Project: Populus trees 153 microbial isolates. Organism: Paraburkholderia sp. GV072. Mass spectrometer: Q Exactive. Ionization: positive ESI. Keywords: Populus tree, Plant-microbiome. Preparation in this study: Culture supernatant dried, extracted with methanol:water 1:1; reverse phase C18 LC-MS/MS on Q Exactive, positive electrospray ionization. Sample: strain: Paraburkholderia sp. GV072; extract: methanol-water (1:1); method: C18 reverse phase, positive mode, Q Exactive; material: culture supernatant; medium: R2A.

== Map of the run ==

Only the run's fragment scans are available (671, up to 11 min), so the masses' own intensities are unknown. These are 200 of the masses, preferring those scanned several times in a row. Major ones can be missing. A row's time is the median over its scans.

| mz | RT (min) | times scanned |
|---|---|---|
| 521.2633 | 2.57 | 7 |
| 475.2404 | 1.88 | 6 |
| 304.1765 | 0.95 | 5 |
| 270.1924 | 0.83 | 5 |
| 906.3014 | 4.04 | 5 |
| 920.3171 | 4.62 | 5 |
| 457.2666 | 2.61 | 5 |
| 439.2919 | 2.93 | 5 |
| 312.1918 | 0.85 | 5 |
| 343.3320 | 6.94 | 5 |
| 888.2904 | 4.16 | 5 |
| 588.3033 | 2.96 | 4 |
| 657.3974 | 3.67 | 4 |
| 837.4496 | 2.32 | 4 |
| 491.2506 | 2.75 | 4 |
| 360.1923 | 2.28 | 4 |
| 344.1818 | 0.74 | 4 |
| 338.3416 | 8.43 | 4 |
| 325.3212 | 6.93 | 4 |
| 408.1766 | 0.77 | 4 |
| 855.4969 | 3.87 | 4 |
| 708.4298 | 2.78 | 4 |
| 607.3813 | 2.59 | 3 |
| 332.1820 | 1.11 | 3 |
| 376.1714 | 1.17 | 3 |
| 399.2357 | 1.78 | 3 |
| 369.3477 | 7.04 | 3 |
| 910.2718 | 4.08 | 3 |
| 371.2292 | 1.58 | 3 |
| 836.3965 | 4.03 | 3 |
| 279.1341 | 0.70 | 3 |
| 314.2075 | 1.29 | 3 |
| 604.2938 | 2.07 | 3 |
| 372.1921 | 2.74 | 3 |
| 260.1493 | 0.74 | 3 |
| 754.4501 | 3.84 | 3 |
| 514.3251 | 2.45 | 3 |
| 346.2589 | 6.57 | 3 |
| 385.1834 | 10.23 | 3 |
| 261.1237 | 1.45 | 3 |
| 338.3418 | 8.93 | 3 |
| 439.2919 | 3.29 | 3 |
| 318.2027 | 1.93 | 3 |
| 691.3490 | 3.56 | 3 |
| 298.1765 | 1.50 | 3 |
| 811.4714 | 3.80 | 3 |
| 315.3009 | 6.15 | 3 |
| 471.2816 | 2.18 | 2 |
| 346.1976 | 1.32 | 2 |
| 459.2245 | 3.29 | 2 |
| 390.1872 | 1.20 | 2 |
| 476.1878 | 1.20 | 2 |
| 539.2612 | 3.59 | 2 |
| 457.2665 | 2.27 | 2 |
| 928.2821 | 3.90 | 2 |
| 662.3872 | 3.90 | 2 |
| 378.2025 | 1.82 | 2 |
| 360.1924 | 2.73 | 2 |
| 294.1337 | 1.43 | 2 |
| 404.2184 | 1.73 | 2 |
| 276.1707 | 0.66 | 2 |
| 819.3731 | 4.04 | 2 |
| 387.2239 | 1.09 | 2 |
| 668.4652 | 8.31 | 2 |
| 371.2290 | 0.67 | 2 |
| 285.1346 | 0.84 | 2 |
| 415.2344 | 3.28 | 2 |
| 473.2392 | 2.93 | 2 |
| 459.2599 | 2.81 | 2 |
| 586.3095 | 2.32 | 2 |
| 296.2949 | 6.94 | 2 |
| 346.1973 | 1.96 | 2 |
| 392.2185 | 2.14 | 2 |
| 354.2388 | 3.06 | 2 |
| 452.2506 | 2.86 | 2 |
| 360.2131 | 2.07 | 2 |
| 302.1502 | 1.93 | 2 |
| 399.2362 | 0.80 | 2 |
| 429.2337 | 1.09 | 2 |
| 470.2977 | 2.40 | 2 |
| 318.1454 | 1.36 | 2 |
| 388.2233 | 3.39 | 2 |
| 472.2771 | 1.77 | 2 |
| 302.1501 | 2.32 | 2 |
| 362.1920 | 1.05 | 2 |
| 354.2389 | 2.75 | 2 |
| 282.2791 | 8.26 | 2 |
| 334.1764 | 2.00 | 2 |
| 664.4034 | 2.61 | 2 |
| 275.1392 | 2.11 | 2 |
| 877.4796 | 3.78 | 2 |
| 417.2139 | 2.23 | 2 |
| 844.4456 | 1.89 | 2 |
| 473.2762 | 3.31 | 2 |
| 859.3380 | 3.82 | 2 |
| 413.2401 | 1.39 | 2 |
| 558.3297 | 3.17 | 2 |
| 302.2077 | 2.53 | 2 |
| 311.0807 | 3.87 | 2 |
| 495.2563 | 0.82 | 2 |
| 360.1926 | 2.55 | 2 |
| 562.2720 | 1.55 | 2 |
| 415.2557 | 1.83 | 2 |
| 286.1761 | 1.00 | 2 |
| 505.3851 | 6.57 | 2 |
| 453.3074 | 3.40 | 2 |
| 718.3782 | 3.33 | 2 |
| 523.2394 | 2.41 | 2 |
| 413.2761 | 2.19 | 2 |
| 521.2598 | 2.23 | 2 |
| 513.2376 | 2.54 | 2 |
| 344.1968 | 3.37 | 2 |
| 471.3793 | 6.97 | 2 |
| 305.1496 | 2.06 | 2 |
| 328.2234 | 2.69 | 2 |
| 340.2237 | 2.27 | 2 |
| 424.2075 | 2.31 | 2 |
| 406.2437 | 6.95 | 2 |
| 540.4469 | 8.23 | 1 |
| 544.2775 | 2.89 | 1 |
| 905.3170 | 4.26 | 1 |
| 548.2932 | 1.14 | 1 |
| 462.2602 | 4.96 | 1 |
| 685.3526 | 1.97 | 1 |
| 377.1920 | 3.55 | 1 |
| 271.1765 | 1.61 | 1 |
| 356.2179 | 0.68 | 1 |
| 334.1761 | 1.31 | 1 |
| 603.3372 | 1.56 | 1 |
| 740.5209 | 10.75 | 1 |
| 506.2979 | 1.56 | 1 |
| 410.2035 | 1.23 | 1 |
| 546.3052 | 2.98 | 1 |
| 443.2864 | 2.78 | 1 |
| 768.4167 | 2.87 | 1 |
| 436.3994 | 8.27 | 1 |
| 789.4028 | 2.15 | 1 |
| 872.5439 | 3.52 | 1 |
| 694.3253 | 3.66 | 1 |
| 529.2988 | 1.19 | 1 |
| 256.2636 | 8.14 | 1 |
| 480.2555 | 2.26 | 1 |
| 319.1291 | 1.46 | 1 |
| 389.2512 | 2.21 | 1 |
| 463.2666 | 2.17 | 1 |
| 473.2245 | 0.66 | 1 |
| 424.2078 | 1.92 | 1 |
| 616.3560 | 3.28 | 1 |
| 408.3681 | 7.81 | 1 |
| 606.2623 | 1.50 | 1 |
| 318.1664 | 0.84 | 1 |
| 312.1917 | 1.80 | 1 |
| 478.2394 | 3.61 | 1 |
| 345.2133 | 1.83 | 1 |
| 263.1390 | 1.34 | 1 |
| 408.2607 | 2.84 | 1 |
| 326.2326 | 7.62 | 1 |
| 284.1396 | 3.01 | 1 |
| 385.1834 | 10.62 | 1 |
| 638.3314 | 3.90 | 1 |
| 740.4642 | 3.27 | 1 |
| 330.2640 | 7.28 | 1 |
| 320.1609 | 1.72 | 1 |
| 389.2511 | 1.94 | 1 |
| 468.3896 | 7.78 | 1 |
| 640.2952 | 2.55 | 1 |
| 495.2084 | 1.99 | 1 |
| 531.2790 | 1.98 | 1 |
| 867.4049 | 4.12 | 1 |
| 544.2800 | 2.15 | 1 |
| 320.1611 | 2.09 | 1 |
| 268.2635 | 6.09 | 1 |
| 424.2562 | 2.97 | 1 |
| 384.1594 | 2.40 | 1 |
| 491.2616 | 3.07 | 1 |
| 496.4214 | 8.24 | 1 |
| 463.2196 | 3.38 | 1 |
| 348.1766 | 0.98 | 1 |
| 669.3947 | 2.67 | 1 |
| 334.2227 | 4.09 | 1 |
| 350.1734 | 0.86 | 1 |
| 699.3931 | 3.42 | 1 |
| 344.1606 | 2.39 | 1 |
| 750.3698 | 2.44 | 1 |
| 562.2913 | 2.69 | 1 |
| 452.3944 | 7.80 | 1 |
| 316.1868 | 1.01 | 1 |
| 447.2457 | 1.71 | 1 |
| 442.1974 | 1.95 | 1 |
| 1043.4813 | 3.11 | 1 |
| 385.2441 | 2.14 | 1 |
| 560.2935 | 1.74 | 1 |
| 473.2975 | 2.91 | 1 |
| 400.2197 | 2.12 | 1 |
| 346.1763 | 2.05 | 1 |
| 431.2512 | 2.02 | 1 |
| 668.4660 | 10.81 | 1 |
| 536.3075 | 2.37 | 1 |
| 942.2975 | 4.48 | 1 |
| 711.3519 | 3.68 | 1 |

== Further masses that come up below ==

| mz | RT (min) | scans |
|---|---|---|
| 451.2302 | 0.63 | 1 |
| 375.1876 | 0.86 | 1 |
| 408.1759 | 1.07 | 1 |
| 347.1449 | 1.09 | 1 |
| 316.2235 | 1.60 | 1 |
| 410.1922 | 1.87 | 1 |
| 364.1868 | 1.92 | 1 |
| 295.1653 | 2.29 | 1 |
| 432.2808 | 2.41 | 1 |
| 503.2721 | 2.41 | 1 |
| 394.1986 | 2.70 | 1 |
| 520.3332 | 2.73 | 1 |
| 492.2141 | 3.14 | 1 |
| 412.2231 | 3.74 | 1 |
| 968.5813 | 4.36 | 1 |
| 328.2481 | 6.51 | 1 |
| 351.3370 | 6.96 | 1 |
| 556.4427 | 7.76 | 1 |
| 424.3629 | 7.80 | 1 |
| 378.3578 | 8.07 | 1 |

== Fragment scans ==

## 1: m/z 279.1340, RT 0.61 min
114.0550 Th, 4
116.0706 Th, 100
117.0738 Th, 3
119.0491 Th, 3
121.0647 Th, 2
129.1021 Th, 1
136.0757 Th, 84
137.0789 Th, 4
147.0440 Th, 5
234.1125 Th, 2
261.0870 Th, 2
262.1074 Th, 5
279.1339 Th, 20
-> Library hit: tyrosyl-proline; C14H18N2O4; [M+H]+; NC(Cc1ccc(O)cc1)C(=O)N1CCCC1C(=O)O. (Organic acids and derivatives / Carboxylic acids and derivatives).
Peak formulas, by exact mass:
279.1339 = precursor
262.1074 = C14H16NO4+ (NH3 lost)
234.1125 = C13H16NO3+ (CH3NO lost)
147.0440 = C9H7O2+ (C5H12N2O2 lost)
136.0757 = C8H10NO+ tyrosine immonium
121.0647 = C8H9O+ (C6H10N2O3 lost)
119.0491 = C8H7O+ (C6H12N2O3 lost)
116.0706 = C5H10NO2+ (C9H9NO2 lost)
114.0550 = C5H8NO2+ (C9H11NO2 lost)

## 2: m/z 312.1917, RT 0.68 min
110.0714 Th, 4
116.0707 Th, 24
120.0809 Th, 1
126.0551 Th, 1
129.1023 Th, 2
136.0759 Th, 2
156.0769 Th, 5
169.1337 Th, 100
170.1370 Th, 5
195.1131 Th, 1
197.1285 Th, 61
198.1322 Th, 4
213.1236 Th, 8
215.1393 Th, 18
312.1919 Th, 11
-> [M+H]+ of C15H25N3O4; a weak lead is Pro-Val-Pro, CC(C)C(NC(=O)C1CCCN1)C(=O)N1CCCC1C(=O)O or something close to it. (p = 0.52). Likely class: Carboxylic acids and derivatives.
Peak formulas, by exact mass:
312.1919 = precursor
215.1393 = C10H19N2O3+ (C5H7NO lost)
213.1236 = C10H17N2O3+ (C5H9NO lost)
197.1285 = C10H17N2O2+ (C5H9NO2 lost)
169.1337 = C9H17N2O+ (C6H9NO3 lost)
156.0769 = C6H10N3O2+ (C9H16O2 lost)
116.0707 = C5H10NO2+ (C10H16N2O2 lost)
Chance of each structure for C15H25N3O4 [M+H]+:
Pro-Val-Pro, CC(C)C(NC(=O)C1CCCN1)C(=O)N1CCCC1C(=O)O 42%
Val-pro-pro, CC(C)C(N)C(=O)N1CCCC1C(=O)N1CCCC1C(=O)O 11%
something else 47%

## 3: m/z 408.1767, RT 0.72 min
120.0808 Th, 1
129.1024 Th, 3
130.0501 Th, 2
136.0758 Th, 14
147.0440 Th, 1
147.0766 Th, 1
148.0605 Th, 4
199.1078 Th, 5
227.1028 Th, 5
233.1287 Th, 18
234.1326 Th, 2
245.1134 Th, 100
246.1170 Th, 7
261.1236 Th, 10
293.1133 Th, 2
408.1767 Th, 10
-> [M+H]+ of C19H25N3O7; probably Tyr-Pro-Glu, NC(Cc1ccc(O)cc1)C(=O)N1CCCC1C(=O)NC(CCC(=O)O)C(=O)O or a near isomer. (p = 0.76). Likely class: Polypeptides.
Peak formulas, by exact mass:
408.1767 = precursor
261.1236 = C14H17N2O3+ (C5H9NO4 lost)
245.1134 = C10H17N2O5+ (C9H9NO2 lost)
233.1287 = C13H17N2O2+ (C6H9NO5 lost)
227.1028 = C10H15N2O4+ (C9H11NO3 lost)
199.1078 = C9H15N2O3+
148.0605 = C5H10NO4+
136.0758 = C8H10NO+

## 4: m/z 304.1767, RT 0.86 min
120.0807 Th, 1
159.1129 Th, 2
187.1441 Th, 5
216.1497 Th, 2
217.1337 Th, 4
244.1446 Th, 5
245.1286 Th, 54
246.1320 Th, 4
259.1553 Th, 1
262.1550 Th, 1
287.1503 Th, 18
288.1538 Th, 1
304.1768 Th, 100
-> [M+H]+ of C15H21N5O2; probably N=C(N)NCCCC1NC(=O)C(Cc2ccccc2)NC1=O or a near isomer. (p = 0.73). Likely class: Carboxylic acids and derivatives.
Peak formulas, by exact mass:
304.1768 = precursor
287.1503 = C15H19N4O2+ (NH3 lost)
245.1286 = C14H17N2O2+ (CH5N3 lost)
244.1446 = C14H18N3O+ (CH4N2O lost)
217.1337 = C13H17N2O+ (C2H5N3O lost)
187.1441 = C9H19N2O2+ (C6H3N3 lost)

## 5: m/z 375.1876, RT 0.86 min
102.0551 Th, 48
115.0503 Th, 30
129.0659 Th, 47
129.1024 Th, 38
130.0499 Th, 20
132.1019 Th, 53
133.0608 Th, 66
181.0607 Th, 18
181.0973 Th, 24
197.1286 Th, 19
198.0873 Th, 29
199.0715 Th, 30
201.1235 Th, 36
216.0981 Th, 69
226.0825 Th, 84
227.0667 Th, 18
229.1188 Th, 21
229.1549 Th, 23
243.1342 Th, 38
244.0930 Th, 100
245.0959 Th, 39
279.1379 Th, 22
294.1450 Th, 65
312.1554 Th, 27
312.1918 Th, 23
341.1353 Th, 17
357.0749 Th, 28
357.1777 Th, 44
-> [M+H]+ of C15H26N4O7; a weak lead is Glu-Asn-Ile, CCC(C)C(NC(=O)C(CC(N)=O)NC(=O)C(N)CCC(=O)O)C(=O)O or something close to it. (p = 0.51).
Peak formulas, by exact mass:
357.1777 = C15H25N4O6+ (H2O lost)
312.1554 = C14H22N3O5+ (CH5NO2 lost)
294.1450 = C14H20N3O4+
244.0930 = C9H14N3O5+ (C6H13NO2 lost)
243.1342 = C11H19N2O4+ (C4H8N2O3 lost)
229.1549 = C11H21N2O3+ (C4H6N2O4 lost)
229.1188 = C10H17N2O4+ (C5H10N2O3 lost)
227.0667 = C9H11N2O5+ (C6H16N2O2 lost)
226.0825 = C9H12N3O4+ (C6H15NO3 lost)
216.0981 = C8H14N3O4+ (C7H13NO3 lost)
201.1235 = C9H17N2O3+ (C6H10N2O4 lost)
199.0715 = C8H11N2O4+ (C7H16N2O3 lost)
198.0873 = C8H12N3O3+ (C7H15NO4 lost)
197.1286 = C10H17N2O2+ (C5H10N2O5 lost)
181.0973 = C9H13N2O2+ (C6H14N2O5 lost)
181.0607 = C8H9N2O3+ (C7H18N2O4 lost)
133.0608 = C4H9N2O3+
132.1019 = C6H14NO2+
130.0499 = C5H8NO3+
129.0659 = C5H9N2O2+
115.0503 = C4H7N2O2+
102.0551 = C4H8NO2+

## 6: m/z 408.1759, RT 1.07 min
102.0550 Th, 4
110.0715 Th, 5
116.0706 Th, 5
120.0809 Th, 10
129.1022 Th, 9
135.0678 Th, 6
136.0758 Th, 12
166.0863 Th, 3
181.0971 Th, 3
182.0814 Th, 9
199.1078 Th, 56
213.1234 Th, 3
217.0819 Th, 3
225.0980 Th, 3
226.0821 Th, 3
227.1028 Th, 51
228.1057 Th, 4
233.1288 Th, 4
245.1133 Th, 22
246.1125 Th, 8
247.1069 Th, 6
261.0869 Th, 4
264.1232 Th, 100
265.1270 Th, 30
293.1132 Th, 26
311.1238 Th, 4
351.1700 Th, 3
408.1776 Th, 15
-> [M+H]+ of C19H25N3O7; a weak lead is Pro-Glu-Tyr, O=C(O)CCC(NC(=O)C1CCCN1)C(=O)NC(Cc1ccc(O)cc1)C(=O)O or something close to it. (p = 0.52).
Peak formulas, by exact mass:
408.1776 = precursor
293.1132 = C14H17N2O5+ (C5H9NO2 lost)
264.1232 = C14H18NO4+ (C5H8N2O3 lost)
246.1125 = C14H16NO3+ (C5H10N2O4 lost)
245.1133 = C10H17N2O5+ (C9H9NO2 lost)
227.1028 = C10H15N2O4+ (C9H11NO3 lost)
199.1078 = C9H15N2O3+
182.0814 = C9H12NO3+
136.0758 = C8H10NO+
116.0706 = C5H10NO2+
110.0715 = C5H8N3+
102.0550 = C4H8NO2+
Chance of each structure for C19H25N3O7 [M+H]+:
Pro-Glu-Tyr, O=C(O)CCC(NC(=O)C1CCCN1)C(=O)NC(Cc1ccc(O)cc1)C(=O)O 29%
something else 71%

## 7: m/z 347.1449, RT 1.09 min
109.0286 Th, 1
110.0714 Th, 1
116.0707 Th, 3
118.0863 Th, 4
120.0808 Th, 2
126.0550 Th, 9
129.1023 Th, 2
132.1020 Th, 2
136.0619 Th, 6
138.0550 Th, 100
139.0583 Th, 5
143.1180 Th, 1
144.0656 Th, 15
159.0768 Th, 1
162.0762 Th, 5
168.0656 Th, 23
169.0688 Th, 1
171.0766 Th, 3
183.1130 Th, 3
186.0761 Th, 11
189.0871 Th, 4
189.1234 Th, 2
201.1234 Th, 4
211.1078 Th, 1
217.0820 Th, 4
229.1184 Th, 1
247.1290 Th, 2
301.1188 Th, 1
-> [M+H-H2O]+ of C14H24N2O9; probably (NAM)-A, CC(=O)NC1C(O)OC(CO)C(O)C1OC(C)C(=O)NC(C)C(=O)O or a near isomer. (p = 0.76). Likely class: Organooxygen compounds.
Peak formulas, by exact mass:
217.0820 = C8H13N2O5+ (C6H10O3 lost)
201.1234 = C9H17N2O3+ (C5H6O5 lost)
189.0871 = C7H13N2O4+ (C7H10O4 lost)
186.0761 = C8H12NO4+ (C6H11NO4 lost)
168.0656 = C8H10NO3+ (C6H13NO5 lost)
162.0762 = C6H12NO4+ (C8H11NO4 lost)
144.0656 = C6H10NO3+
138.0550 = C7H8NO2+
126.0550 = C6H8NO2+
Chance of each structure for C14H24N2O9 [M+H-H2O]+:
(NAM)-A, CC(=O)NC1C(O)OC(CO)C(O)C1OC(C)C(=O)NC(C)C(=O)O 49%
something else 51%

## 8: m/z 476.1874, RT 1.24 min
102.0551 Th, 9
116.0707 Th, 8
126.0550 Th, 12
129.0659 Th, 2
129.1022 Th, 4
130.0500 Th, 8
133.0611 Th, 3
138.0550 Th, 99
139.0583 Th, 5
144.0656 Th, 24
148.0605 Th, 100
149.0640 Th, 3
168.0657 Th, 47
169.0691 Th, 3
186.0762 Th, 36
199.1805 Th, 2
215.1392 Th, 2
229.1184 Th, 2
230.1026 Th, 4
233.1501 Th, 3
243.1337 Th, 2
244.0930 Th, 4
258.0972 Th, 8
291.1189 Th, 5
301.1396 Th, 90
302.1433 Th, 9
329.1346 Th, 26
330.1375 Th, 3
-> Formula C19H29N3O11, ion [M+H]+. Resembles (anNAM)-Ae (CC(=O)NC1C2OCC(O2)C(O)C1OC(C)C(=O)NC(C)C(=O)NC(CCC(=O)O)C(=O)O) but not peak for peak; possibly an isomer. Compound class: Carboxylic acids and derivatives.
Peak formulas, by exact mass:
329.1346 = C14H21N2O7+ (C5H9NO4 lost)
301.1396 = C13H21N2O6+ (C6H9NO5 lost)
258.0972 = C11H16NO6+
230.1026 = C10H16NO5+
186.0762 = C8H12NO4+
168.0657 = C8H10NO3+
148.0605 = C5H10NO4+
144.0656 = C6H10NO3+
138.0550 = C7H8NO2+
130.0500 = C5H8NO3+
126.0550 = C6H8NO2+
116.0707 = C5H10NO2+
102.0551 = C4H8NO2+

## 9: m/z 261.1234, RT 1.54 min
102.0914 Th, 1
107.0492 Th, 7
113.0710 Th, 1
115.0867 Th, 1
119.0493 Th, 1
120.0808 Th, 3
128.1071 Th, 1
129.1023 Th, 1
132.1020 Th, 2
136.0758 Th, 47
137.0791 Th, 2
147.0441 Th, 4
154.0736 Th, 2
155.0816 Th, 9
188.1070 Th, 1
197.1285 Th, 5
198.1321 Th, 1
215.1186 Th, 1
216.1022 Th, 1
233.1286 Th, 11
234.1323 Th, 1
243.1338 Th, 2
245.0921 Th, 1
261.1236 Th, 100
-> C14H16N2O3, [M+H]+: cyclo(tyrosyl-prolyl) or an isomer (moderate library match). O=C1C(Cc2ccc(O)cc2)N=C(O)C2CCCN12.
Peak formulas, by exact mass:
261.1236 = precursor
233.1286 = C13H17N2O2+ (CO lost)
188.1070 = C12H14NO+ (C2H3NO2 lost)
155.0816 = C7H11N2O2+ (C7H6O lost)
147.0441 = C9H7O2+ (C5H10N2O lost)
136.0758 = C8H10NO+ (C6H7NO2 lost)
119.0493 = C8H7O+ (C6H10N2O2 lost)
113.0710 = C5H9N2O+ (C9H8O2 lost)
107.0492 = C7H7O+ (C7H10N2O2 lost)

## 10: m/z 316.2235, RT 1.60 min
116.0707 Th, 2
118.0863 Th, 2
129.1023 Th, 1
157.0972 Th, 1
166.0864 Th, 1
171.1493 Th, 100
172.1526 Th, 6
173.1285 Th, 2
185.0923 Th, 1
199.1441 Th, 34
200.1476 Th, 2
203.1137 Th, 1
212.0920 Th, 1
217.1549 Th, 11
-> [M+H]+ of C15H29N3O4; probably CC(C)C(N)C(=O)NC(C(=O)NC(C(=O)O)C(C)C)C(C)C or a near isomer. (p = 0.71).
Peak formulas, by exact mass:
217.1549 = C10H21N2O3+ (C5H9NO lost)
199.1441 = C10H19N2O2+ (C5H11NO2 lost)
171.1493 = C9H19N2O+ (C6H11NO3 lost)

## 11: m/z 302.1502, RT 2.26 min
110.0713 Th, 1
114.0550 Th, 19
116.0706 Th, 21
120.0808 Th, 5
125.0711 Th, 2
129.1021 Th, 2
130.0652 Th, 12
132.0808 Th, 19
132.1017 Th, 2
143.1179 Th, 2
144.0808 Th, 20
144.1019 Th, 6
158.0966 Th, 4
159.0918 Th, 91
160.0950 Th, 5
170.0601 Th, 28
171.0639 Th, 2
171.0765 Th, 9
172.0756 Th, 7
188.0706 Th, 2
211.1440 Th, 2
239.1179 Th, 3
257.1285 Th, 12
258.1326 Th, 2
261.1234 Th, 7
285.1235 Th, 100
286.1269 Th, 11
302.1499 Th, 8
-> Level 3: C16H19N3O3 | [M+H]+ | trp-pro or isomer | NC(Cc1c[nH]c2ccccc12)C(=O)N1CCCC1C(=O)O. Belongs to Carboxylic acids and derivatives.
Peak formulas, by exact mass:
302.1499 = precursor
285.1235 = C16H17N2O3+ (NH3 lost)
257.1285 = C15H17N2O2+ (CH3NO lost)
170.0601 = C11H8NO+ (C5H12N2O2 lost)
159.0918 = C10H11N2+ (C6H9NO3 lost)
144.0808 = C10H10N+ (C6H10N2O3 lost)
132.0808 = C9H10N+ (C7H10N2O3 lost)

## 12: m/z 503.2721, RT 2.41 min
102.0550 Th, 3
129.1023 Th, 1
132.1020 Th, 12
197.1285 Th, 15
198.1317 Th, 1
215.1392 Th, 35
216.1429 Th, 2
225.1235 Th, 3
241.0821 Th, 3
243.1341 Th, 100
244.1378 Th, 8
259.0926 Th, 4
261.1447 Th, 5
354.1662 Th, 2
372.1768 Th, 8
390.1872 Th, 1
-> [M+H]+ of C22H38N4O9; a weak lead is CC(C)CC(N)C(=O)NC(CCC(=O)O)C(=O)NC(CCC(=O)O)C(=O)NC(CC(C)C)C(=O)O or something close to it. (p = 0.51). Likely class: Polypeptides.
Peak formulas, by exact mass:
372.1768 = C16H26N3O7+ (C6H13NO2 lost)
261.1447 = C11H21N2O5+
259.0926 = C10H15N2O6+
243.1341 = C11H19N2O4+
215.1392 = C10H19N2O3+
197.1285 = C10H17N2O2+
132.1020 = C6H14NO2+
Chance of each structure for C22H38N4O9 [M+H]+:
CC(C)CC(N)C(=O)NC(CCC(=O)O)C(=O)NC(CCC(=O)O)C(=O)NC(CC(C)C)C(=O)O 16%
something else 84%

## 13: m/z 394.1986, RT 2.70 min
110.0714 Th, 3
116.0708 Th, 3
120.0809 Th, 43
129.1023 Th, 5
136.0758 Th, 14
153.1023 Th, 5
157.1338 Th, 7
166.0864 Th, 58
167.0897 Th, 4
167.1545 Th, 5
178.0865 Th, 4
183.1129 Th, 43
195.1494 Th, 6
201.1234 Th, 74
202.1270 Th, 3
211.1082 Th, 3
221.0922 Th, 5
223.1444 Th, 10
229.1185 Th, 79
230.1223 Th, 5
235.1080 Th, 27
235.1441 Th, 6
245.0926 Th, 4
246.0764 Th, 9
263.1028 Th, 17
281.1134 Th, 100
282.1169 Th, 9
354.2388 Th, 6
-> [M+H]+ of C19H27N3O6; a weak lead is Leu-Asp-Phe, CC(C)CC(N)C(=O)NC(CC(=O)O)C(=O)NC(Cc1ccccc1)C(=O)O or something close to it. (p = 0.51).
Peak formulas, by exact mass:
281.1134 = C13H17N2O5+ (C6H11NO lost)
263.1028 = C13H15N2O4+ (C6H13NO2 lost)
246.0764 = C13H12NO4+ (C6H16N2O2 lost)
235.1441 = C13H19N2O2+ (C6H9NO4 lost)
235.1080 = C12H15N2O3+ (C7H13NO3 lost)
229.1185 = C10H17N2O4+ (C9H11NO2 lost)
223.1444 = C12H19N2O2+ (C7H9NO4 lost)
221.0922 = C11H13N2O3+ (C8H15NO3 lost)
201.1234 = C9H17N2O3+ (C10H11NO3 lost)
195.1494 = C11H19N2O+ (C8H9NO5 lost)
183.1129 = C9H15N2O2+
167.1545 = C10H19N2+
166.0864 = C9H12NO2+
157.1338 = C8H17N2O+
153.1023 = C8H13N2O+
136.0758 = C8H10NO+

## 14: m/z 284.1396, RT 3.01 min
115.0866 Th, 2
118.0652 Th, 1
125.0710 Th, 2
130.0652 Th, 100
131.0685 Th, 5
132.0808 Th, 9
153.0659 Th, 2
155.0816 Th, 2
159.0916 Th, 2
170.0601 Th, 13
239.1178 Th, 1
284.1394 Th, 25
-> C16H17N3O2, seen as [M+H]+. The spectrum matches cyclo(L-Trp-L-Pro), C1CCC2C(=O)NC(Cc3c[nH]c4ccccc34)C(=O)N12 (MSI level 2). Regioisomers cannot be ruled out by MS2.
Peak formulas, by exact mass:
284.1394 = precursor
239.1178 = C15H15N2O+ (CH3NO lost)
170.0601 = C11H8NO+ (C5H10N2O lost)
159.0916 = C10H11N2+ tryptophan immonium
155.0816 = C7H11N2O2+ (C9H7N lost)
153.0659 = C7H9N2O2+ (C9H9N lost)
132.0808 = C9H10N+ (C7H8N2O2 lost)
130.0652 = C9H8N+ indolylmethyl (quinolinium)
125.0710 = C6H9N2O+ (C10H9NO lost)
118.0652 = C8H8N+ (C8H10N2O2 lost)
115.0866 = C5H11N2O+ (C11H7NO lost)

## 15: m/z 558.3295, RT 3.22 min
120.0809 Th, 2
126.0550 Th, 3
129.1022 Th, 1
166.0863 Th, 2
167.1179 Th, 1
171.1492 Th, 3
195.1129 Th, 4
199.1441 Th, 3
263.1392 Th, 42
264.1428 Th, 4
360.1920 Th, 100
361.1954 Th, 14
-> [M+H]+ of C29H43N5O6; probably CC(C)C(N)C(=O)NC(C(=O)N1CCCC1C(=O)N1CCCC1C(=O)NC(Cc1ccccc1)C(=O)O)C(C)C or a near isomer. (p = 0.78). Likely class: Polypeptides.
Peak formulas, by exact mass:
360.1920 = C19H26N3O4+ (C10H18N2O2 lost)
263.1392 = C14H19N2O3+
195.1129 = C10H15N2O2+

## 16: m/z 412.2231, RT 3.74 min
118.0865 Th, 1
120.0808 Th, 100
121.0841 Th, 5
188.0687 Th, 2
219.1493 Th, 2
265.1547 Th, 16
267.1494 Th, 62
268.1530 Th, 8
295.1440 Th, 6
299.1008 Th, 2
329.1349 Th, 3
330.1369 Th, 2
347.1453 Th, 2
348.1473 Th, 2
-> [M+H]+ of C23H29N3O4; probably Phe-Phe-Val, CC(C)C(NC(=O)C(Cc1ccccc1)NC(=O)C(N)Cc1ccccc1)C(=O)O or a near isomer. (p = 0.73).
Peak formulas, by exact mass:
295.1440 = C18H19N2O2+ (C5H11NO2 lost)
267.1494 = C17H19N2O+ (C6H11NO3 lost)
265.1547 = C14H21N2O3+ (C9H9NO lost)

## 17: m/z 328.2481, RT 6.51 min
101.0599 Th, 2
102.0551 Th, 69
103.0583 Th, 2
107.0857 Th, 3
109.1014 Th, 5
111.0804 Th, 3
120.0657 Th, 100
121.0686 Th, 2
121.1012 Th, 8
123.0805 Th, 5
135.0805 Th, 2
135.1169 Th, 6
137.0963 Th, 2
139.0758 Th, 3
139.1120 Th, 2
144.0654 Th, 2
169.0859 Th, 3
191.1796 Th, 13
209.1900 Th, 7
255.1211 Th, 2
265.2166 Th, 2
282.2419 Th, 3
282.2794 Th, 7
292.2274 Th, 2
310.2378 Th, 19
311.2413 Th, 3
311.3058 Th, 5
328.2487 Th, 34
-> Tentatively the lipid FA 14:1 amide of threonine (C18H33NO4, [M+H]+). (p = 0.64).
Peak formulas, by exact mass:
328.2487 = precursor
310.2378 = C18H32NO3+ (H2O lost)
209.1900 = C14H25O+ (C4H9NO3 lost)
191.1796 = C14H23+ (C4H11NO4 lost)
135.1169 = C10H15+ (C8H19NO4 lost)
123.0805 = C8H11O+
121.1012 = C9H13+
109.1014 = C8H13+
102.0551 = C4H8NO2+

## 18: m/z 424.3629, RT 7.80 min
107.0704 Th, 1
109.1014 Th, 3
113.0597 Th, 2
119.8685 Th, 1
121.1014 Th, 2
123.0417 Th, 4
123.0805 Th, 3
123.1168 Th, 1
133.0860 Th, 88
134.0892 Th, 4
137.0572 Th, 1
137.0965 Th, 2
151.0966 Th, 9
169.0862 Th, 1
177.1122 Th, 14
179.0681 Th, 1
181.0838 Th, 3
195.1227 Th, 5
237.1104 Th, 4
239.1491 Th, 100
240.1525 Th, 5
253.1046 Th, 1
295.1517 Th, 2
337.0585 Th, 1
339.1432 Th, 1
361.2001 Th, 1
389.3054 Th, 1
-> [M+NH4]+ of C22H46O6; probably Laureth-5, CCCCCCCCCCCCOCCOCCOCCOCCOCCO or a near isomer. (p = 0.79). Likely class: Organooxygen compounds.
Peak formulas, by exact mass:
239.1491 = C10H23O6+ (C12H27N lost)
195.1227 = C8H19O5+
151.0966 = C6H15O4+
Chance of each structure for C22H46O6 [M+NH4]+:
Laureth-5, CCCCCCCCCCCCOCCOCCOCCOCCOCCO 44%
CCCCCCCCCCC(C)OCCOCCOCCOCCOCCO 17%
CCCCCCCCCC(CC)OCCOCCOCCOCCOCCO 4%
CCCCCCCC(CCCC)OCCOCCOCCOCCOCCO 3%
something else 32%

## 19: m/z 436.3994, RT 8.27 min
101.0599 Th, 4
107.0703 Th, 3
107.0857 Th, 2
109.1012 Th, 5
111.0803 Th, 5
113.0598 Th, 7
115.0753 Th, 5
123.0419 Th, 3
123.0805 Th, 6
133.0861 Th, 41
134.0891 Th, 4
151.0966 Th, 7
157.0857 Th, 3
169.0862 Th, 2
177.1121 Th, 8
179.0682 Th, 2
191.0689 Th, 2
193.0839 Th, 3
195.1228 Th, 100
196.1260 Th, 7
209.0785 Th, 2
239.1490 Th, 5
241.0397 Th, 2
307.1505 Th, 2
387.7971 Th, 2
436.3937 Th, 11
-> [M+NH4]+ of C24H50O5; a weak lead is 2-[2-[2-(2-hexadecoxyethoxy)ethoxy]ethoxy]ethanol, CCCCCCCCCCCCCCCCOCCOCCOCCOCCO or something close to it. (p = 0.69). Likely class: Organooxygen compounds.
Peak formulas, by exact mass:
195.1228 = C8H19O5+
151.0966 = C6H15O4+
123.0805 = C8H11O+
115.0753 = C6H11O2+
113.0598 = C6H9O2+
111.0803 = C7H11O+
109.1012 = C8H13+
101.0599 = C5H9O2+

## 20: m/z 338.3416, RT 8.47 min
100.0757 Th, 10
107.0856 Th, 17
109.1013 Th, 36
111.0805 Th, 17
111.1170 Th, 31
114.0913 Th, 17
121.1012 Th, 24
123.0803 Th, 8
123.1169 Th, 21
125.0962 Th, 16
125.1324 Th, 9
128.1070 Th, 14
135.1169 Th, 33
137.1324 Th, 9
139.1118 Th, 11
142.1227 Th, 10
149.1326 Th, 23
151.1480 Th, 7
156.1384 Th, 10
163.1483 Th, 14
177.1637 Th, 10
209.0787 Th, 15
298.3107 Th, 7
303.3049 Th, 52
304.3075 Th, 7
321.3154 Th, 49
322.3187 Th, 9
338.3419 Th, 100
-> Tentative: FA 22:1 amide (C22H43NO, [M+H]+). The chain is known only by its carbons and double bonds.
Peak formulas, by exact mass:
338.3419 = precursor
321.3154 = C22H41O+ (NH3 lost)
303.3049 = C22H39+ (H2O + NH3 lost)
177.1637 = C13H21+
163.1483 = C12H19+
156.1384 = C9H18NO+ (C13H26 lost)
151.1480 = C11H19+ (C11H25NO lost)
149.1326 = C11H17+
142.1227 = C8H16NO+ (C14H28 lost)
139.1118 = C9H15O+ (C13H29N lost)
137.1324 = C10H17+
135.1169 = C10H15+
128.1070 = C7H14NO+
125.1324 = C9H17+
123.1169 = C9H15+
121.1012 = C9H13+
114.0913 = C6H12NO+
111.1170 = C8H15+
109.1013 = C8H13+

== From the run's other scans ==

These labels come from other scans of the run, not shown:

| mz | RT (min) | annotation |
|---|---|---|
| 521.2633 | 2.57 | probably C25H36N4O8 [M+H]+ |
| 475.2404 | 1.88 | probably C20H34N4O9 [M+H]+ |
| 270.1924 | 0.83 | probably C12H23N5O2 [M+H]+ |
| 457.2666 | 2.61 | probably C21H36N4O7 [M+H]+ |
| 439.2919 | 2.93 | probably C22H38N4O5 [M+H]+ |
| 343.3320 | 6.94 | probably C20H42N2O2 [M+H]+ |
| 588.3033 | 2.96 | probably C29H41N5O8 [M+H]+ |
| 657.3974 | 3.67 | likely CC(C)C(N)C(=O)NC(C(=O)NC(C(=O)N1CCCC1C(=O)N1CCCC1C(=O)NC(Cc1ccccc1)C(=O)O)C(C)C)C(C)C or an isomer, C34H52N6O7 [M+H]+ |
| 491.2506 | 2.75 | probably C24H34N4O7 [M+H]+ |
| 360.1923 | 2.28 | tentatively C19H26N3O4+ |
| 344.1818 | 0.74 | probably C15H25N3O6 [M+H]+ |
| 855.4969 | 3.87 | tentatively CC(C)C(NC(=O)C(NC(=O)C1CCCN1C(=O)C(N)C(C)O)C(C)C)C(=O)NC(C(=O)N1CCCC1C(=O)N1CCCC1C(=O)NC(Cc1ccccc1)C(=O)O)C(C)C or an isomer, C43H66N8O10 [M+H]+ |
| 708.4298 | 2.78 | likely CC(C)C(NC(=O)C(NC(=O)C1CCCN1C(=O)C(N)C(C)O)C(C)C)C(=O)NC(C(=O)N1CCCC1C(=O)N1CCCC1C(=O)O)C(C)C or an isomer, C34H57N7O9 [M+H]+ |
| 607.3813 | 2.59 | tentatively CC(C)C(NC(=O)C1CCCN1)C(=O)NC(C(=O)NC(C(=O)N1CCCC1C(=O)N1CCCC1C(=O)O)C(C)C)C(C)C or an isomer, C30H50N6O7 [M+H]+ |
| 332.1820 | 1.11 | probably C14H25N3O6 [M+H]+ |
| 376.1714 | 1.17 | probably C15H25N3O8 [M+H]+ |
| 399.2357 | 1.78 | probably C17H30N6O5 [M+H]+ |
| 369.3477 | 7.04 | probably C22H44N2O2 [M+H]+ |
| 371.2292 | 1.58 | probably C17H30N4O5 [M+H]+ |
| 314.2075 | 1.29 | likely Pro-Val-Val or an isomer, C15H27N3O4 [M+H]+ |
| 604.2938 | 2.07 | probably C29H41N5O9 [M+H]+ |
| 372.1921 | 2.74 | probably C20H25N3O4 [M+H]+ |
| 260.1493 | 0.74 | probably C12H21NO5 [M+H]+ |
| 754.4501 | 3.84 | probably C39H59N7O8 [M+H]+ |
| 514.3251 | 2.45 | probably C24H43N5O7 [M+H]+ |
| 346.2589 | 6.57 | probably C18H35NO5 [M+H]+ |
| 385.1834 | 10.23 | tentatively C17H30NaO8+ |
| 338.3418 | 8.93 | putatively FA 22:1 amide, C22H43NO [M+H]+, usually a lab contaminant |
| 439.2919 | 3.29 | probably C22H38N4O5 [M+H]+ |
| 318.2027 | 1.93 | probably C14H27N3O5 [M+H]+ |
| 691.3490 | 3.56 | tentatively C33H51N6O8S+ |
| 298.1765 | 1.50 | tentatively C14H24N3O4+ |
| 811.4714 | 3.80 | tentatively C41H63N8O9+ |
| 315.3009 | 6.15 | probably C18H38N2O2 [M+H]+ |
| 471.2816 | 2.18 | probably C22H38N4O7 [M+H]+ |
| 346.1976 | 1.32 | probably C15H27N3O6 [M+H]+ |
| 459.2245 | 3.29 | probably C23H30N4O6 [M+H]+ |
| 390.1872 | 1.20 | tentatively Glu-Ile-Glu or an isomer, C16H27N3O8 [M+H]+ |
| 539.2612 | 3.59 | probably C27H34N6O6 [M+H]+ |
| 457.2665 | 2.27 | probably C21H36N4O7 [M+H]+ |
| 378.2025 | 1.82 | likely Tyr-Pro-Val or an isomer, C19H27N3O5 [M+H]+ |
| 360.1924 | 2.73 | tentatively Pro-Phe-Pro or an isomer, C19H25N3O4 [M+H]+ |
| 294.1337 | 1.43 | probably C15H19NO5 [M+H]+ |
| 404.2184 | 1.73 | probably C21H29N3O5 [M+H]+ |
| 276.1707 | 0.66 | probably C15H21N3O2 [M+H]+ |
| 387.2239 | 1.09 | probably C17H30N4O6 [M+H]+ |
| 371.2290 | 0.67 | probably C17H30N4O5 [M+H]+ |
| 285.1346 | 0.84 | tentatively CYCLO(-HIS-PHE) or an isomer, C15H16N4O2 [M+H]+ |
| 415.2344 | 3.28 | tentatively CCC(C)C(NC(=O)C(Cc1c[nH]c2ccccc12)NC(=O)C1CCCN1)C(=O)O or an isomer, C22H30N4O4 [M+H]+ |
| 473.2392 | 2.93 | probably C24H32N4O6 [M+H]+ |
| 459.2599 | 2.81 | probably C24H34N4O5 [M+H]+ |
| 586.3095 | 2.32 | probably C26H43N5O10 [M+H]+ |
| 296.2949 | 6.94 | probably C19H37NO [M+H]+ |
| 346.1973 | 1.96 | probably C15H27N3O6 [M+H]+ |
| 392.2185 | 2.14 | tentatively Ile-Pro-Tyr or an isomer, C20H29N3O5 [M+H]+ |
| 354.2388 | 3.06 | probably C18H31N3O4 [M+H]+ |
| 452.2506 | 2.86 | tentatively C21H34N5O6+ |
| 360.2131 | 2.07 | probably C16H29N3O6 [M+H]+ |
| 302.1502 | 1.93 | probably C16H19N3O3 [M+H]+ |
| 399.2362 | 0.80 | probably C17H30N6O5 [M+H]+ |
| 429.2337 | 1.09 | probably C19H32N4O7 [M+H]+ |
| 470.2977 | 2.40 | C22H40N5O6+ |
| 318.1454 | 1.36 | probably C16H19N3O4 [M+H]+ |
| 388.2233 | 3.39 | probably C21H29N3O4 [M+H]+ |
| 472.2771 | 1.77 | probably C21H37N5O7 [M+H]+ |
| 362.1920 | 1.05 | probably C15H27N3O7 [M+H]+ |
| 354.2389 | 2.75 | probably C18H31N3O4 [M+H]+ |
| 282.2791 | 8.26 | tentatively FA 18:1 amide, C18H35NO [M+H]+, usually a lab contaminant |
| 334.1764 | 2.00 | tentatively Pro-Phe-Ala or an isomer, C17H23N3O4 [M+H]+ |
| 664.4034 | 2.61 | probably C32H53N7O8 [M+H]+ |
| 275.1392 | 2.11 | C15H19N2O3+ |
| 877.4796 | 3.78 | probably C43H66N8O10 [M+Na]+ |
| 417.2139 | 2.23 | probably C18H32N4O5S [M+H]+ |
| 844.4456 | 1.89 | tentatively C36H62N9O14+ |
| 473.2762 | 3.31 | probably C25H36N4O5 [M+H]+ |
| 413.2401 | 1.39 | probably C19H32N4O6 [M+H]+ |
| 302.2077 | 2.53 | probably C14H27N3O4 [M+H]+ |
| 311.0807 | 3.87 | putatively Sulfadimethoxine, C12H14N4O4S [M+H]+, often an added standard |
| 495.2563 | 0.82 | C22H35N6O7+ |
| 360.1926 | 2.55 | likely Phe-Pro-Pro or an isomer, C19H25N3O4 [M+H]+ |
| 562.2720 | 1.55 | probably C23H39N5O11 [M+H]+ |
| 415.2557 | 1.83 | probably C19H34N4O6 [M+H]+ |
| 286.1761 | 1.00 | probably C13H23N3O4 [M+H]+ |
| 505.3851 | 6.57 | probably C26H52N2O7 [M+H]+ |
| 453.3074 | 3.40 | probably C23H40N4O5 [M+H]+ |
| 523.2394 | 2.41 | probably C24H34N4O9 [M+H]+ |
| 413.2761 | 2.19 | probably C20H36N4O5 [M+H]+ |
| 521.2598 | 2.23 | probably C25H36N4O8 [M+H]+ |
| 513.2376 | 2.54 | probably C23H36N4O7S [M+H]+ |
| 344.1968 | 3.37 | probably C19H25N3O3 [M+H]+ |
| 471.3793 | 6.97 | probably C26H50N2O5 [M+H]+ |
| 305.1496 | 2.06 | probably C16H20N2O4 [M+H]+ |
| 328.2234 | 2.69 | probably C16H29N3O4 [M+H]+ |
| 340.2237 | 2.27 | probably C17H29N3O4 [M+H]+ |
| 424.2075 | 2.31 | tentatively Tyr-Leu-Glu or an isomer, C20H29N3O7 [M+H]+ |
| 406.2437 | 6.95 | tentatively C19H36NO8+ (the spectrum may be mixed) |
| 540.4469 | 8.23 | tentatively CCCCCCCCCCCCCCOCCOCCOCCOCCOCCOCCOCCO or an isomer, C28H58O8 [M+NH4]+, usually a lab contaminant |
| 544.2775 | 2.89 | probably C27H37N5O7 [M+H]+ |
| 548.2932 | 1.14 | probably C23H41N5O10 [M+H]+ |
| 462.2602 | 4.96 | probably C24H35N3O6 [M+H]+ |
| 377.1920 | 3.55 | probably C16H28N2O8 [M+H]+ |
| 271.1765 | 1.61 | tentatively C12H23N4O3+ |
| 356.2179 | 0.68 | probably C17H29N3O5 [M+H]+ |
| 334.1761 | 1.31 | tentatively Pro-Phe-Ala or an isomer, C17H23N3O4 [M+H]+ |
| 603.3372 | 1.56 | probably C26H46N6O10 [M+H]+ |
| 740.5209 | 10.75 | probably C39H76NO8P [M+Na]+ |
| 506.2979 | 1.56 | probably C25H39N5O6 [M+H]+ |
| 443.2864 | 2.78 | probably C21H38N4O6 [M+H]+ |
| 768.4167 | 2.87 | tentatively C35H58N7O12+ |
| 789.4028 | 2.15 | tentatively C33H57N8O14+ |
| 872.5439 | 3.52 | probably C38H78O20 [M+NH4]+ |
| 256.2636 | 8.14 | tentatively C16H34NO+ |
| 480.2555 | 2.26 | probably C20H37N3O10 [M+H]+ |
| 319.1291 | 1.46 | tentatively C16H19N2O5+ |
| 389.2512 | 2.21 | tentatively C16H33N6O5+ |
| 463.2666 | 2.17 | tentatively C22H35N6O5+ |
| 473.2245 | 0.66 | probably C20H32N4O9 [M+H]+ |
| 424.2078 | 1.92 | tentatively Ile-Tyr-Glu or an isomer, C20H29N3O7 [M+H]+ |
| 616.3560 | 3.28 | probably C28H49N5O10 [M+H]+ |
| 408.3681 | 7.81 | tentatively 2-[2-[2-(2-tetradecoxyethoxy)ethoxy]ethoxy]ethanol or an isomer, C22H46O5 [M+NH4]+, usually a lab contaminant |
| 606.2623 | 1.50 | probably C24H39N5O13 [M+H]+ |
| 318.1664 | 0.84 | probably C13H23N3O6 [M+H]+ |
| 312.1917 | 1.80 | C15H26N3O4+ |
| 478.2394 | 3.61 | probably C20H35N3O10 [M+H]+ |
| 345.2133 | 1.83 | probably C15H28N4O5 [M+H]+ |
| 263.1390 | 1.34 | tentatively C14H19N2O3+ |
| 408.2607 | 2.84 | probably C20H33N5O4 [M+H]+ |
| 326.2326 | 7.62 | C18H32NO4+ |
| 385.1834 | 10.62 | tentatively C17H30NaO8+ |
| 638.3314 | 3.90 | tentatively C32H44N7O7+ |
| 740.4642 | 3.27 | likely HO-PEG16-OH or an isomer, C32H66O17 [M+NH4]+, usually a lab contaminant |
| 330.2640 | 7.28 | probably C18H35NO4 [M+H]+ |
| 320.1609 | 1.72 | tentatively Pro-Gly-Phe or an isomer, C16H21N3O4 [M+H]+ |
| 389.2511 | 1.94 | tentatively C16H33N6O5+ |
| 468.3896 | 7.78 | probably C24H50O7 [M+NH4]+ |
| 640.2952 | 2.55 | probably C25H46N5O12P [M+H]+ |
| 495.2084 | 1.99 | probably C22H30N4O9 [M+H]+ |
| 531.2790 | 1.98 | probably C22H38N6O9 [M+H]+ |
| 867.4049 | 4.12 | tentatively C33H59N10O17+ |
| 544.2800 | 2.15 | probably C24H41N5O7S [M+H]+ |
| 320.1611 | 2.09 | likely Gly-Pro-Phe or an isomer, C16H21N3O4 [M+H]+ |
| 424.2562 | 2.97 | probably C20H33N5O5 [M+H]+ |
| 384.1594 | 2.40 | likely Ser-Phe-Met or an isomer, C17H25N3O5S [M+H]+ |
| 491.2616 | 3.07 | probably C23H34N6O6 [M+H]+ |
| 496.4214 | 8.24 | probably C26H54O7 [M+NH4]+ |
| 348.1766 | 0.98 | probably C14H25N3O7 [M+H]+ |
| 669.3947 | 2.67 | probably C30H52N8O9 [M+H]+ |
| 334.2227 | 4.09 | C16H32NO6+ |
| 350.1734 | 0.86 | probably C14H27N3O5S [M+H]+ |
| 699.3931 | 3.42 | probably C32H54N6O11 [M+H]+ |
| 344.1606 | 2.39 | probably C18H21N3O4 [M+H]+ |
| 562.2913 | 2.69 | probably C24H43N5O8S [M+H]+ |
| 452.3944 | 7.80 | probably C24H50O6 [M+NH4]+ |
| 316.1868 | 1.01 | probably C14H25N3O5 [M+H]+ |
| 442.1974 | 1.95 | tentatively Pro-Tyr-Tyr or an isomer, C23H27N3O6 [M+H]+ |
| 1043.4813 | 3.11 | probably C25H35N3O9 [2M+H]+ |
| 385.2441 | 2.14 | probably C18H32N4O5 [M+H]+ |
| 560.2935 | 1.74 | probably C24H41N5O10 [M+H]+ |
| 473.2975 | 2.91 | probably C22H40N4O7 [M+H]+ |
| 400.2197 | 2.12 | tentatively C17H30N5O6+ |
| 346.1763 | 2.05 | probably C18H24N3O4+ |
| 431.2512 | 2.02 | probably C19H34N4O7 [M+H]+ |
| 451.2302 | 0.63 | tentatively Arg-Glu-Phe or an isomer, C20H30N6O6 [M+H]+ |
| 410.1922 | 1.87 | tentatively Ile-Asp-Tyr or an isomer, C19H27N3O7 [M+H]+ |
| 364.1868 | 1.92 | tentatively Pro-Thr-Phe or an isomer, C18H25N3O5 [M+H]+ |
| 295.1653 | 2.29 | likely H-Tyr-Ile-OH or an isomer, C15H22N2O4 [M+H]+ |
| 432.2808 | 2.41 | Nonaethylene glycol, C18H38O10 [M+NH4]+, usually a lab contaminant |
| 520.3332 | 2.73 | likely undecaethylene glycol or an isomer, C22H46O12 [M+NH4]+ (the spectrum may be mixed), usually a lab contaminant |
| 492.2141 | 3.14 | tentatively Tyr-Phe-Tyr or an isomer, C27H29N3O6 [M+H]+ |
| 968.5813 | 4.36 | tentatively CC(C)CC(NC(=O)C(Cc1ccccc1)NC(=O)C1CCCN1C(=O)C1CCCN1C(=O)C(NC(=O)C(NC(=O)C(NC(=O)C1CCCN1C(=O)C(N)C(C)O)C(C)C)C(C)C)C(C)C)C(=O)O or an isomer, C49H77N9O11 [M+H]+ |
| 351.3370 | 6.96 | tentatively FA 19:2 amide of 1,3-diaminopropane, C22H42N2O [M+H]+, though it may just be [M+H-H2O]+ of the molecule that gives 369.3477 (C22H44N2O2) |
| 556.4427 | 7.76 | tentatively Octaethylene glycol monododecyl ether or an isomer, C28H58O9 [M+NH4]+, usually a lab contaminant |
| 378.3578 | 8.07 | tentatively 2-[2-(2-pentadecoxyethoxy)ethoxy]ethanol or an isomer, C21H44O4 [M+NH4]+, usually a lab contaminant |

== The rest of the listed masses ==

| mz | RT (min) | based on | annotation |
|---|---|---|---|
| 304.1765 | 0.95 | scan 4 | likely N=C(N)NCCCC1NC(=O)C(Cc2ccccc2)NC1=O or an isomer, C15H21N5O2 [M+H]+ |
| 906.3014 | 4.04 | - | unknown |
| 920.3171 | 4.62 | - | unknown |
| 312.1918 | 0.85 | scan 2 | tentatively Pro-Val-Pro or an isomer, C15H25N3O4 [M+H]+ |
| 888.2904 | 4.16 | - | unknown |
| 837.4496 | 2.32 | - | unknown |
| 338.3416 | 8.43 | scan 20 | tentatively FA 22:1 amide or an isomer, C22H43NO [M+H]+, usually a lab contaminant |
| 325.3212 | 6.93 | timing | probably [M+H-H2O]+ of the molecule that gives 343.3320 (C20H42N2O2) |
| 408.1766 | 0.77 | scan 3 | likely Tyr-Pro-Glu or an isomer, C19H25N3O7 [M+H]+ |
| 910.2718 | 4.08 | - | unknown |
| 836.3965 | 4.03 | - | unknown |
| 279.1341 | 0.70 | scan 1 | putatively tyrosyl-proline, C14H18N2O4 [M+H]+ |
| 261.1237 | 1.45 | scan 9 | tentatively cyclo(tyrosyl-prolyl) or an isomer, C14H16N2O3 [M+H]+ |
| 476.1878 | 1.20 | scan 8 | tentatively (anNAM)-Ae or an isomer, C19H29N3O11 [M+H]+ |
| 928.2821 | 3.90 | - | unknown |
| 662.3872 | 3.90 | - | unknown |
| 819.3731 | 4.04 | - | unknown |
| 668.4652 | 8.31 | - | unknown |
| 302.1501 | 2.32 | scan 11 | tentatively trp-pro or an isomer, C16H19N3O3 [M+H]+ |
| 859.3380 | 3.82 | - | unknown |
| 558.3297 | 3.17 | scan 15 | likely CC(C)C(N)C(=O)NC(C(=O)N1CCCC1C(=O)N1CCCC1C(=O)NC(Cc1ccccc1)C(=O)O)C(C)C or an isomer, C29H43N5O6 [M+H]+ |
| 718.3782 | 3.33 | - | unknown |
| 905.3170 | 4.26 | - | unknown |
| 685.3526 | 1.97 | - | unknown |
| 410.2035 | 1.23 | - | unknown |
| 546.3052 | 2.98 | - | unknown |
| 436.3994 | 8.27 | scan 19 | tentatively 2-[2-[2-(2-hexadecoxyethoxy)ethoxy]ethoxy]ethanol or an isomer, C24H50O5 [M+NH4]+, usually a lab contaminant |
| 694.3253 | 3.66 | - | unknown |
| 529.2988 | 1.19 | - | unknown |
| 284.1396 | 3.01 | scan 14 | putatively cyclo(L-Trp-L-Pro), C16H17N3O2 [M+H]+ |
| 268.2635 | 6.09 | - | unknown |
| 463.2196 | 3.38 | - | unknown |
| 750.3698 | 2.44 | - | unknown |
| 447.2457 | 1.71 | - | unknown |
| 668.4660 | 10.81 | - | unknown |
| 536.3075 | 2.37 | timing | probably [M+Na]+ of the molecule that gives 514.3251 (C24H43N5O7) |
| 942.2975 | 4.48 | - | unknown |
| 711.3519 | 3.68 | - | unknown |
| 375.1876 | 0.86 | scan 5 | tentatively Glu-Asn-Ile or an isomer, C15H26N4O7 [M+H]+ |
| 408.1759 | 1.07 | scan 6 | tentatively Pro-Glu-Tyr or an isomer, C19H25N3O7 [M+H]+ |
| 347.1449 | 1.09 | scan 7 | likely (NAM)-A or an isomer, C14H24N2O9 [M+H-H2O]+ |
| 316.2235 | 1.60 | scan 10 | likely CC(C)C(N)C(=O)NC(C(=O)NC(C(=O)O)C(C)C)C(C)C or an isomer, C15H29N3O4 [M+H]+ |
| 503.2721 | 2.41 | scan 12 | tentatively CC(C)CC(N)C(=O)NC(CCC(=O)O)C(=O)NC(CCC(=O)O)C(=O)NC(CC(C)C)C(=O)O or an isomer, C22H38N4O9 [M+H]+ |
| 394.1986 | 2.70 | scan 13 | tentatively Leu-Asp-Phe or an isomer, C19H27N3O6 [M+H]+ |
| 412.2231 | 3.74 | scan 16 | likely Phe-Phe-Val or an isomer, C23H29N3O4 [M+H]+ |
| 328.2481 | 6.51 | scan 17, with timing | tentatively FA 14:1 amide of threonine, C18H33NO4 [M+H]+, though it may just be [M+H-H2O]+ of the molecule that gives 346.2589 (C18H35NO5) |
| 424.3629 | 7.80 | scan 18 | likely Laureth-5 or an isomer, C22H46O6 [M+NH4]+, usually a lab contaminant |

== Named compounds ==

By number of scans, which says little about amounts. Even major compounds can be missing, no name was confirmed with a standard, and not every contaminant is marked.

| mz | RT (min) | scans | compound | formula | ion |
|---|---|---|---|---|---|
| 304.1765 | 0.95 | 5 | likely N=C(N)NCCCC1NC(=O)C(Cc2ccccc2)NC1=O or an isomer | C15H21N5O2 | [M+H]+ |
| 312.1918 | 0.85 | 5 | tentatively Pro-Val-Pro or an isomer | C15H25N3O4 | [M+H]+ |
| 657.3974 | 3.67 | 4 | likely CC(C)C(N)C(=O)NC(C(=O)NC(C(=O)N1CCCC1C(=O)N1CCCC1C(=O)NC(Cc1ccccc1)C(=O)O)C(C)C)C(C)C or an isomer | C34H52N6O7 | [M+H]+ |
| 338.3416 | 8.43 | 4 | tentatively FA 22:1 amide or an isomer, usually a lab contaminant | C22H43NO | [M+H]+ |
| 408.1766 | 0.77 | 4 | likely Tyr-Pro-Glu or an isomer | C19H25N3O7 | [M+H]+ |
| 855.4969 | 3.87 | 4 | tentatively CC(C)C(NC(=O)C(NC(=O)C1CCCN1C(=O)C(N)C(C)O)C(C)C)C(=O)NC(C(=O)N1CCCC1C(=O)N1CCCC1C(=O)NC(Cc1ccccc1)C(=O)O)C(C)C or an isomer | C43H66N8O10 | [M+H]+ |
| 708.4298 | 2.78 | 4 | likely CC(C)C(NC(=O)C(NC(=O)C1CCCN1C(=O)C(N)C(C)O)C(C)C)C(=O)NC(C(=O)N1CCCC1C(=O)N1CCCC1C(=O)O)C(C)C or an isomer | C34H57N7O9 | [M+H]+ |
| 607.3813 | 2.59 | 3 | tentatively CC(C)C(NC(=O)C1CCCN1)C(=O)NC(C(=O)NC(C(=O)N1CCCC1C(=O)N1CCCC1C(=O)O)C(C)C)C(C)C or an isomer | C30H50N6O7 | [M+H]+ |
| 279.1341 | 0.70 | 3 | putatively tyrosyl-proline | C14H18N2O4 | [M+H]+ |
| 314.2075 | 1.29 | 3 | likely Pro-Val-Val or an isomer | C15H27N3O4 | [M+H]+ |
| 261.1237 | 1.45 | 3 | tentatively cyclo(tyrosyl-prolyl) or an isomer | C14H16N2O3 | [M+H]+ |
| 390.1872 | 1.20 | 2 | tentatively Glu-Ile-Glu or an isomer | C16H27N3O8 | [M+H]+ |
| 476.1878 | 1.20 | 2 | tentatively (anNAM)-Ae or an isomer | C19H29N3O11 | [M+H]+ |
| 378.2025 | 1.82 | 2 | likely Tyr-Pro-Val or an isomer | C19H27N3O5 | [M+H]+ |
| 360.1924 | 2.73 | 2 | tentatively Pro-Phe-Pro or an isomer | C19H25N3O4 | [M+H]+ |
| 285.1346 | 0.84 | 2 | tentatively CYCLO(-HIS-PHE) or an isomer | C15H16N4O2 | [M+H]+ |
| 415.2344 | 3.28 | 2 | tentatively CCC(C)C(NC(=O)C(Cc1c[nH]c2ccccc12)NC(=O)C1CCCN1)C(=O)O or an isomer | C22H30N4O4 | [M+H]+ |
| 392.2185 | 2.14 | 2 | tentatively Ile-Pro-Tyr or an isomer | C20H29N3O5 | [M+H]+ |
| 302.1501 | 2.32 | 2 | tentatively trp-pro or an isomer | C16H19N3O3 | [M+H]+ |
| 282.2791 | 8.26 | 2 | tentatively FA 18:1 amide, usually a lab contaminant | C18H35NO | [M+H]+ |
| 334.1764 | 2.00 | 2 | tentatively Pro-Phe-Ala or an isomer | C17H23N3O4 | [M+H]+ |
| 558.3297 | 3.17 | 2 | likely CC(C)C(N)C(=O)NC(C(=O)N1CCCC1C(=O)N1CCCC1C(=O)NC(Cc1ccccc1)C(=O)O)C(C)C or an isomer | C29H43N5O6 | [M+H]+ |
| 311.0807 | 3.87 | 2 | putatively Sulfadimethoxine, often an added standard | C12H14N4O4S | [M+H]+ |
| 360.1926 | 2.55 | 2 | likely Phe-Pro-Pro or an isomer | C19H25N3O4 | [M+H]+ |
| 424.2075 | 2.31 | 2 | tentatively Tyr-Leu-Glu or an isomer | C20H29N3O7 | [M+H]+ |
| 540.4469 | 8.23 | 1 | tentatively CCCCCCCCCCCCCCOCCOCCOCCOCCOCCOCCOCCO or an isomer, usually a lab contaminant | C28H58O8 | [M+NH4]+ |
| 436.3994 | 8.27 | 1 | tentatively 2-[2-[2-(2-hexadecoxyethoxy)ethoxy]ethoxy]ethanol or an isomer, usually a lab contaminant | C24H50O5 | [M+NH4]+ |
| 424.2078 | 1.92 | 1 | tentatively Ile-Tyr-Glu or an isomer | C20H29N3O7 | [M+H]+ |
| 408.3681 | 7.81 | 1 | tentatively 2-[2-[2-(2-tetradecoxyethoxy)ethoxy]ethoxy]ethanol or an isomer, usually a lab contaminant | C22H46O5 | [M+NH4]+ |
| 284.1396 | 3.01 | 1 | putatively cyclo(L-Trp-L-Pro) | C16H17N3O2 | [M+H]+ |
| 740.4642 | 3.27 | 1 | likely HO-PEG16-OH or an isomer, usually a lab contaminant | C32H66O17 | [M+NH4]+ |
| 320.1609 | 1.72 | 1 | tentatively Pro-Gly-Phe or an isomer | C16H21N3O4 | [M+H]+ |
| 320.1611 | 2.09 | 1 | likely Gly-Pro-Phe or an isomer | C16H21N3O4 | [M+H]+ |
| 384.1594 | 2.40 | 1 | likely Ser-Phe-Met or an isomer | C17H25N3O5S | [M+H]+ |
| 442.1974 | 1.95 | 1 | tentatively Pro-Tyr-Tyr or an isomer | C23H27N3O6 | [M+H]+ |
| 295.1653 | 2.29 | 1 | likely H-Tyr-Ile-OH or an isomer | C15H22N2O4 | [M+H]+ |
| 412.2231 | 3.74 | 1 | likely Phe-Phe-Val or an isomer | C23H29N3O4 | [M+H]+ |
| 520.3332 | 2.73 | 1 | likely undecaethylene glycol or an isomer (the spectrum may be mixed), usually a lab contaminant | C22H46O12 | [M+NH4]+ |
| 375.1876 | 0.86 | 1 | tentatively Glu-Asn-Ile or an isomer | C15H26N4O7 | [M+H]+ |
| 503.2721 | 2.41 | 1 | tentatively CC(C)CC(N)C(=O)NC(CCC(=O)O)C(=O)NC(CCC(=O)O)C(=O)NC(CC(C)C)C(=O)O or an isomer | C22H38N4O9 | [M+H]+ |
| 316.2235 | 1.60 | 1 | likely CC(C)C(N)C(=O)NC(C(=O)NC(C(=O)O)C(C)C)C(C)C or an isomer | C15H29N3O4 | [M+H]+ |
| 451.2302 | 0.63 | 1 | tentatively Arg-Glu-Phe or an isomer | C20H30N6O6 | [M+H]+ |
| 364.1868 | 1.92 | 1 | tentatively Pro-Thr-Phe or an isomer | C18H25N3O5 | [M+H]+ |
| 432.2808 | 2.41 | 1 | Nonaethylene glycol, usually a lab contaminant | C18H38O10 | [M+NH4]+ |
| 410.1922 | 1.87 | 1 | tentatively Ile-Asp-Tyr or an isomer | C19H27N3O7 | [M+H]+ |
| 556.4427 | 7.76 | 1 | tentatively Octaethylene glycol monododecyl ether or an isomer, usually a lab contaminant | C28H58O9 | [M+NH4]+ |
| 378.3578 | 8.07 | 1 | tentatively 2-[2-(2-pentadecoxyethoxy)ethoxy]ethanol or an isomer, usually a lab contaminant | C21H44O4 | [M+NH4]+ |
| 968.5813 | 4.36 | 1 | tentatively CC(C)CC(NC(=O)C(Cc1ccccc1)NC(=O)C1CCCN1C(=O)C1CCCN1C(=O)C(NC(=O)C(NC(=O)C(NC(=O)C1CCCN1C(=O)C(N)C(C)O)C(C)C)C(C)C)C(C)C)C(=O)O or an isomer | C49H77N9O11 | [M+H]+ |
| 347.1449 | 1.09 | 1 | likely (NAM)-A or an isomer | C14H24N2O9 | [M+H-H2O]+ |
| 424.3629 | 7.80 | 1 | likely Laureth-5 or an isomer, usually a lab contaminant | C22H46O6 | [M+NH4]+ |
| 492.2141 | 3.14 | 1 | tentatively Tyr-Phe-Tyr or an isomer | C27H29N3O6 | [M+H]+ |
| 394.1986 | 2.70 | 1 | tentatively Leu-Asp-Phe or an isomer | C19H27N3O6 | [M+H]+ |
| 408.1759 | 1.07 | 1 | tentatively Pro-Glu-Tyr or an isomer | C19H25N3O7 | [M+H]+ |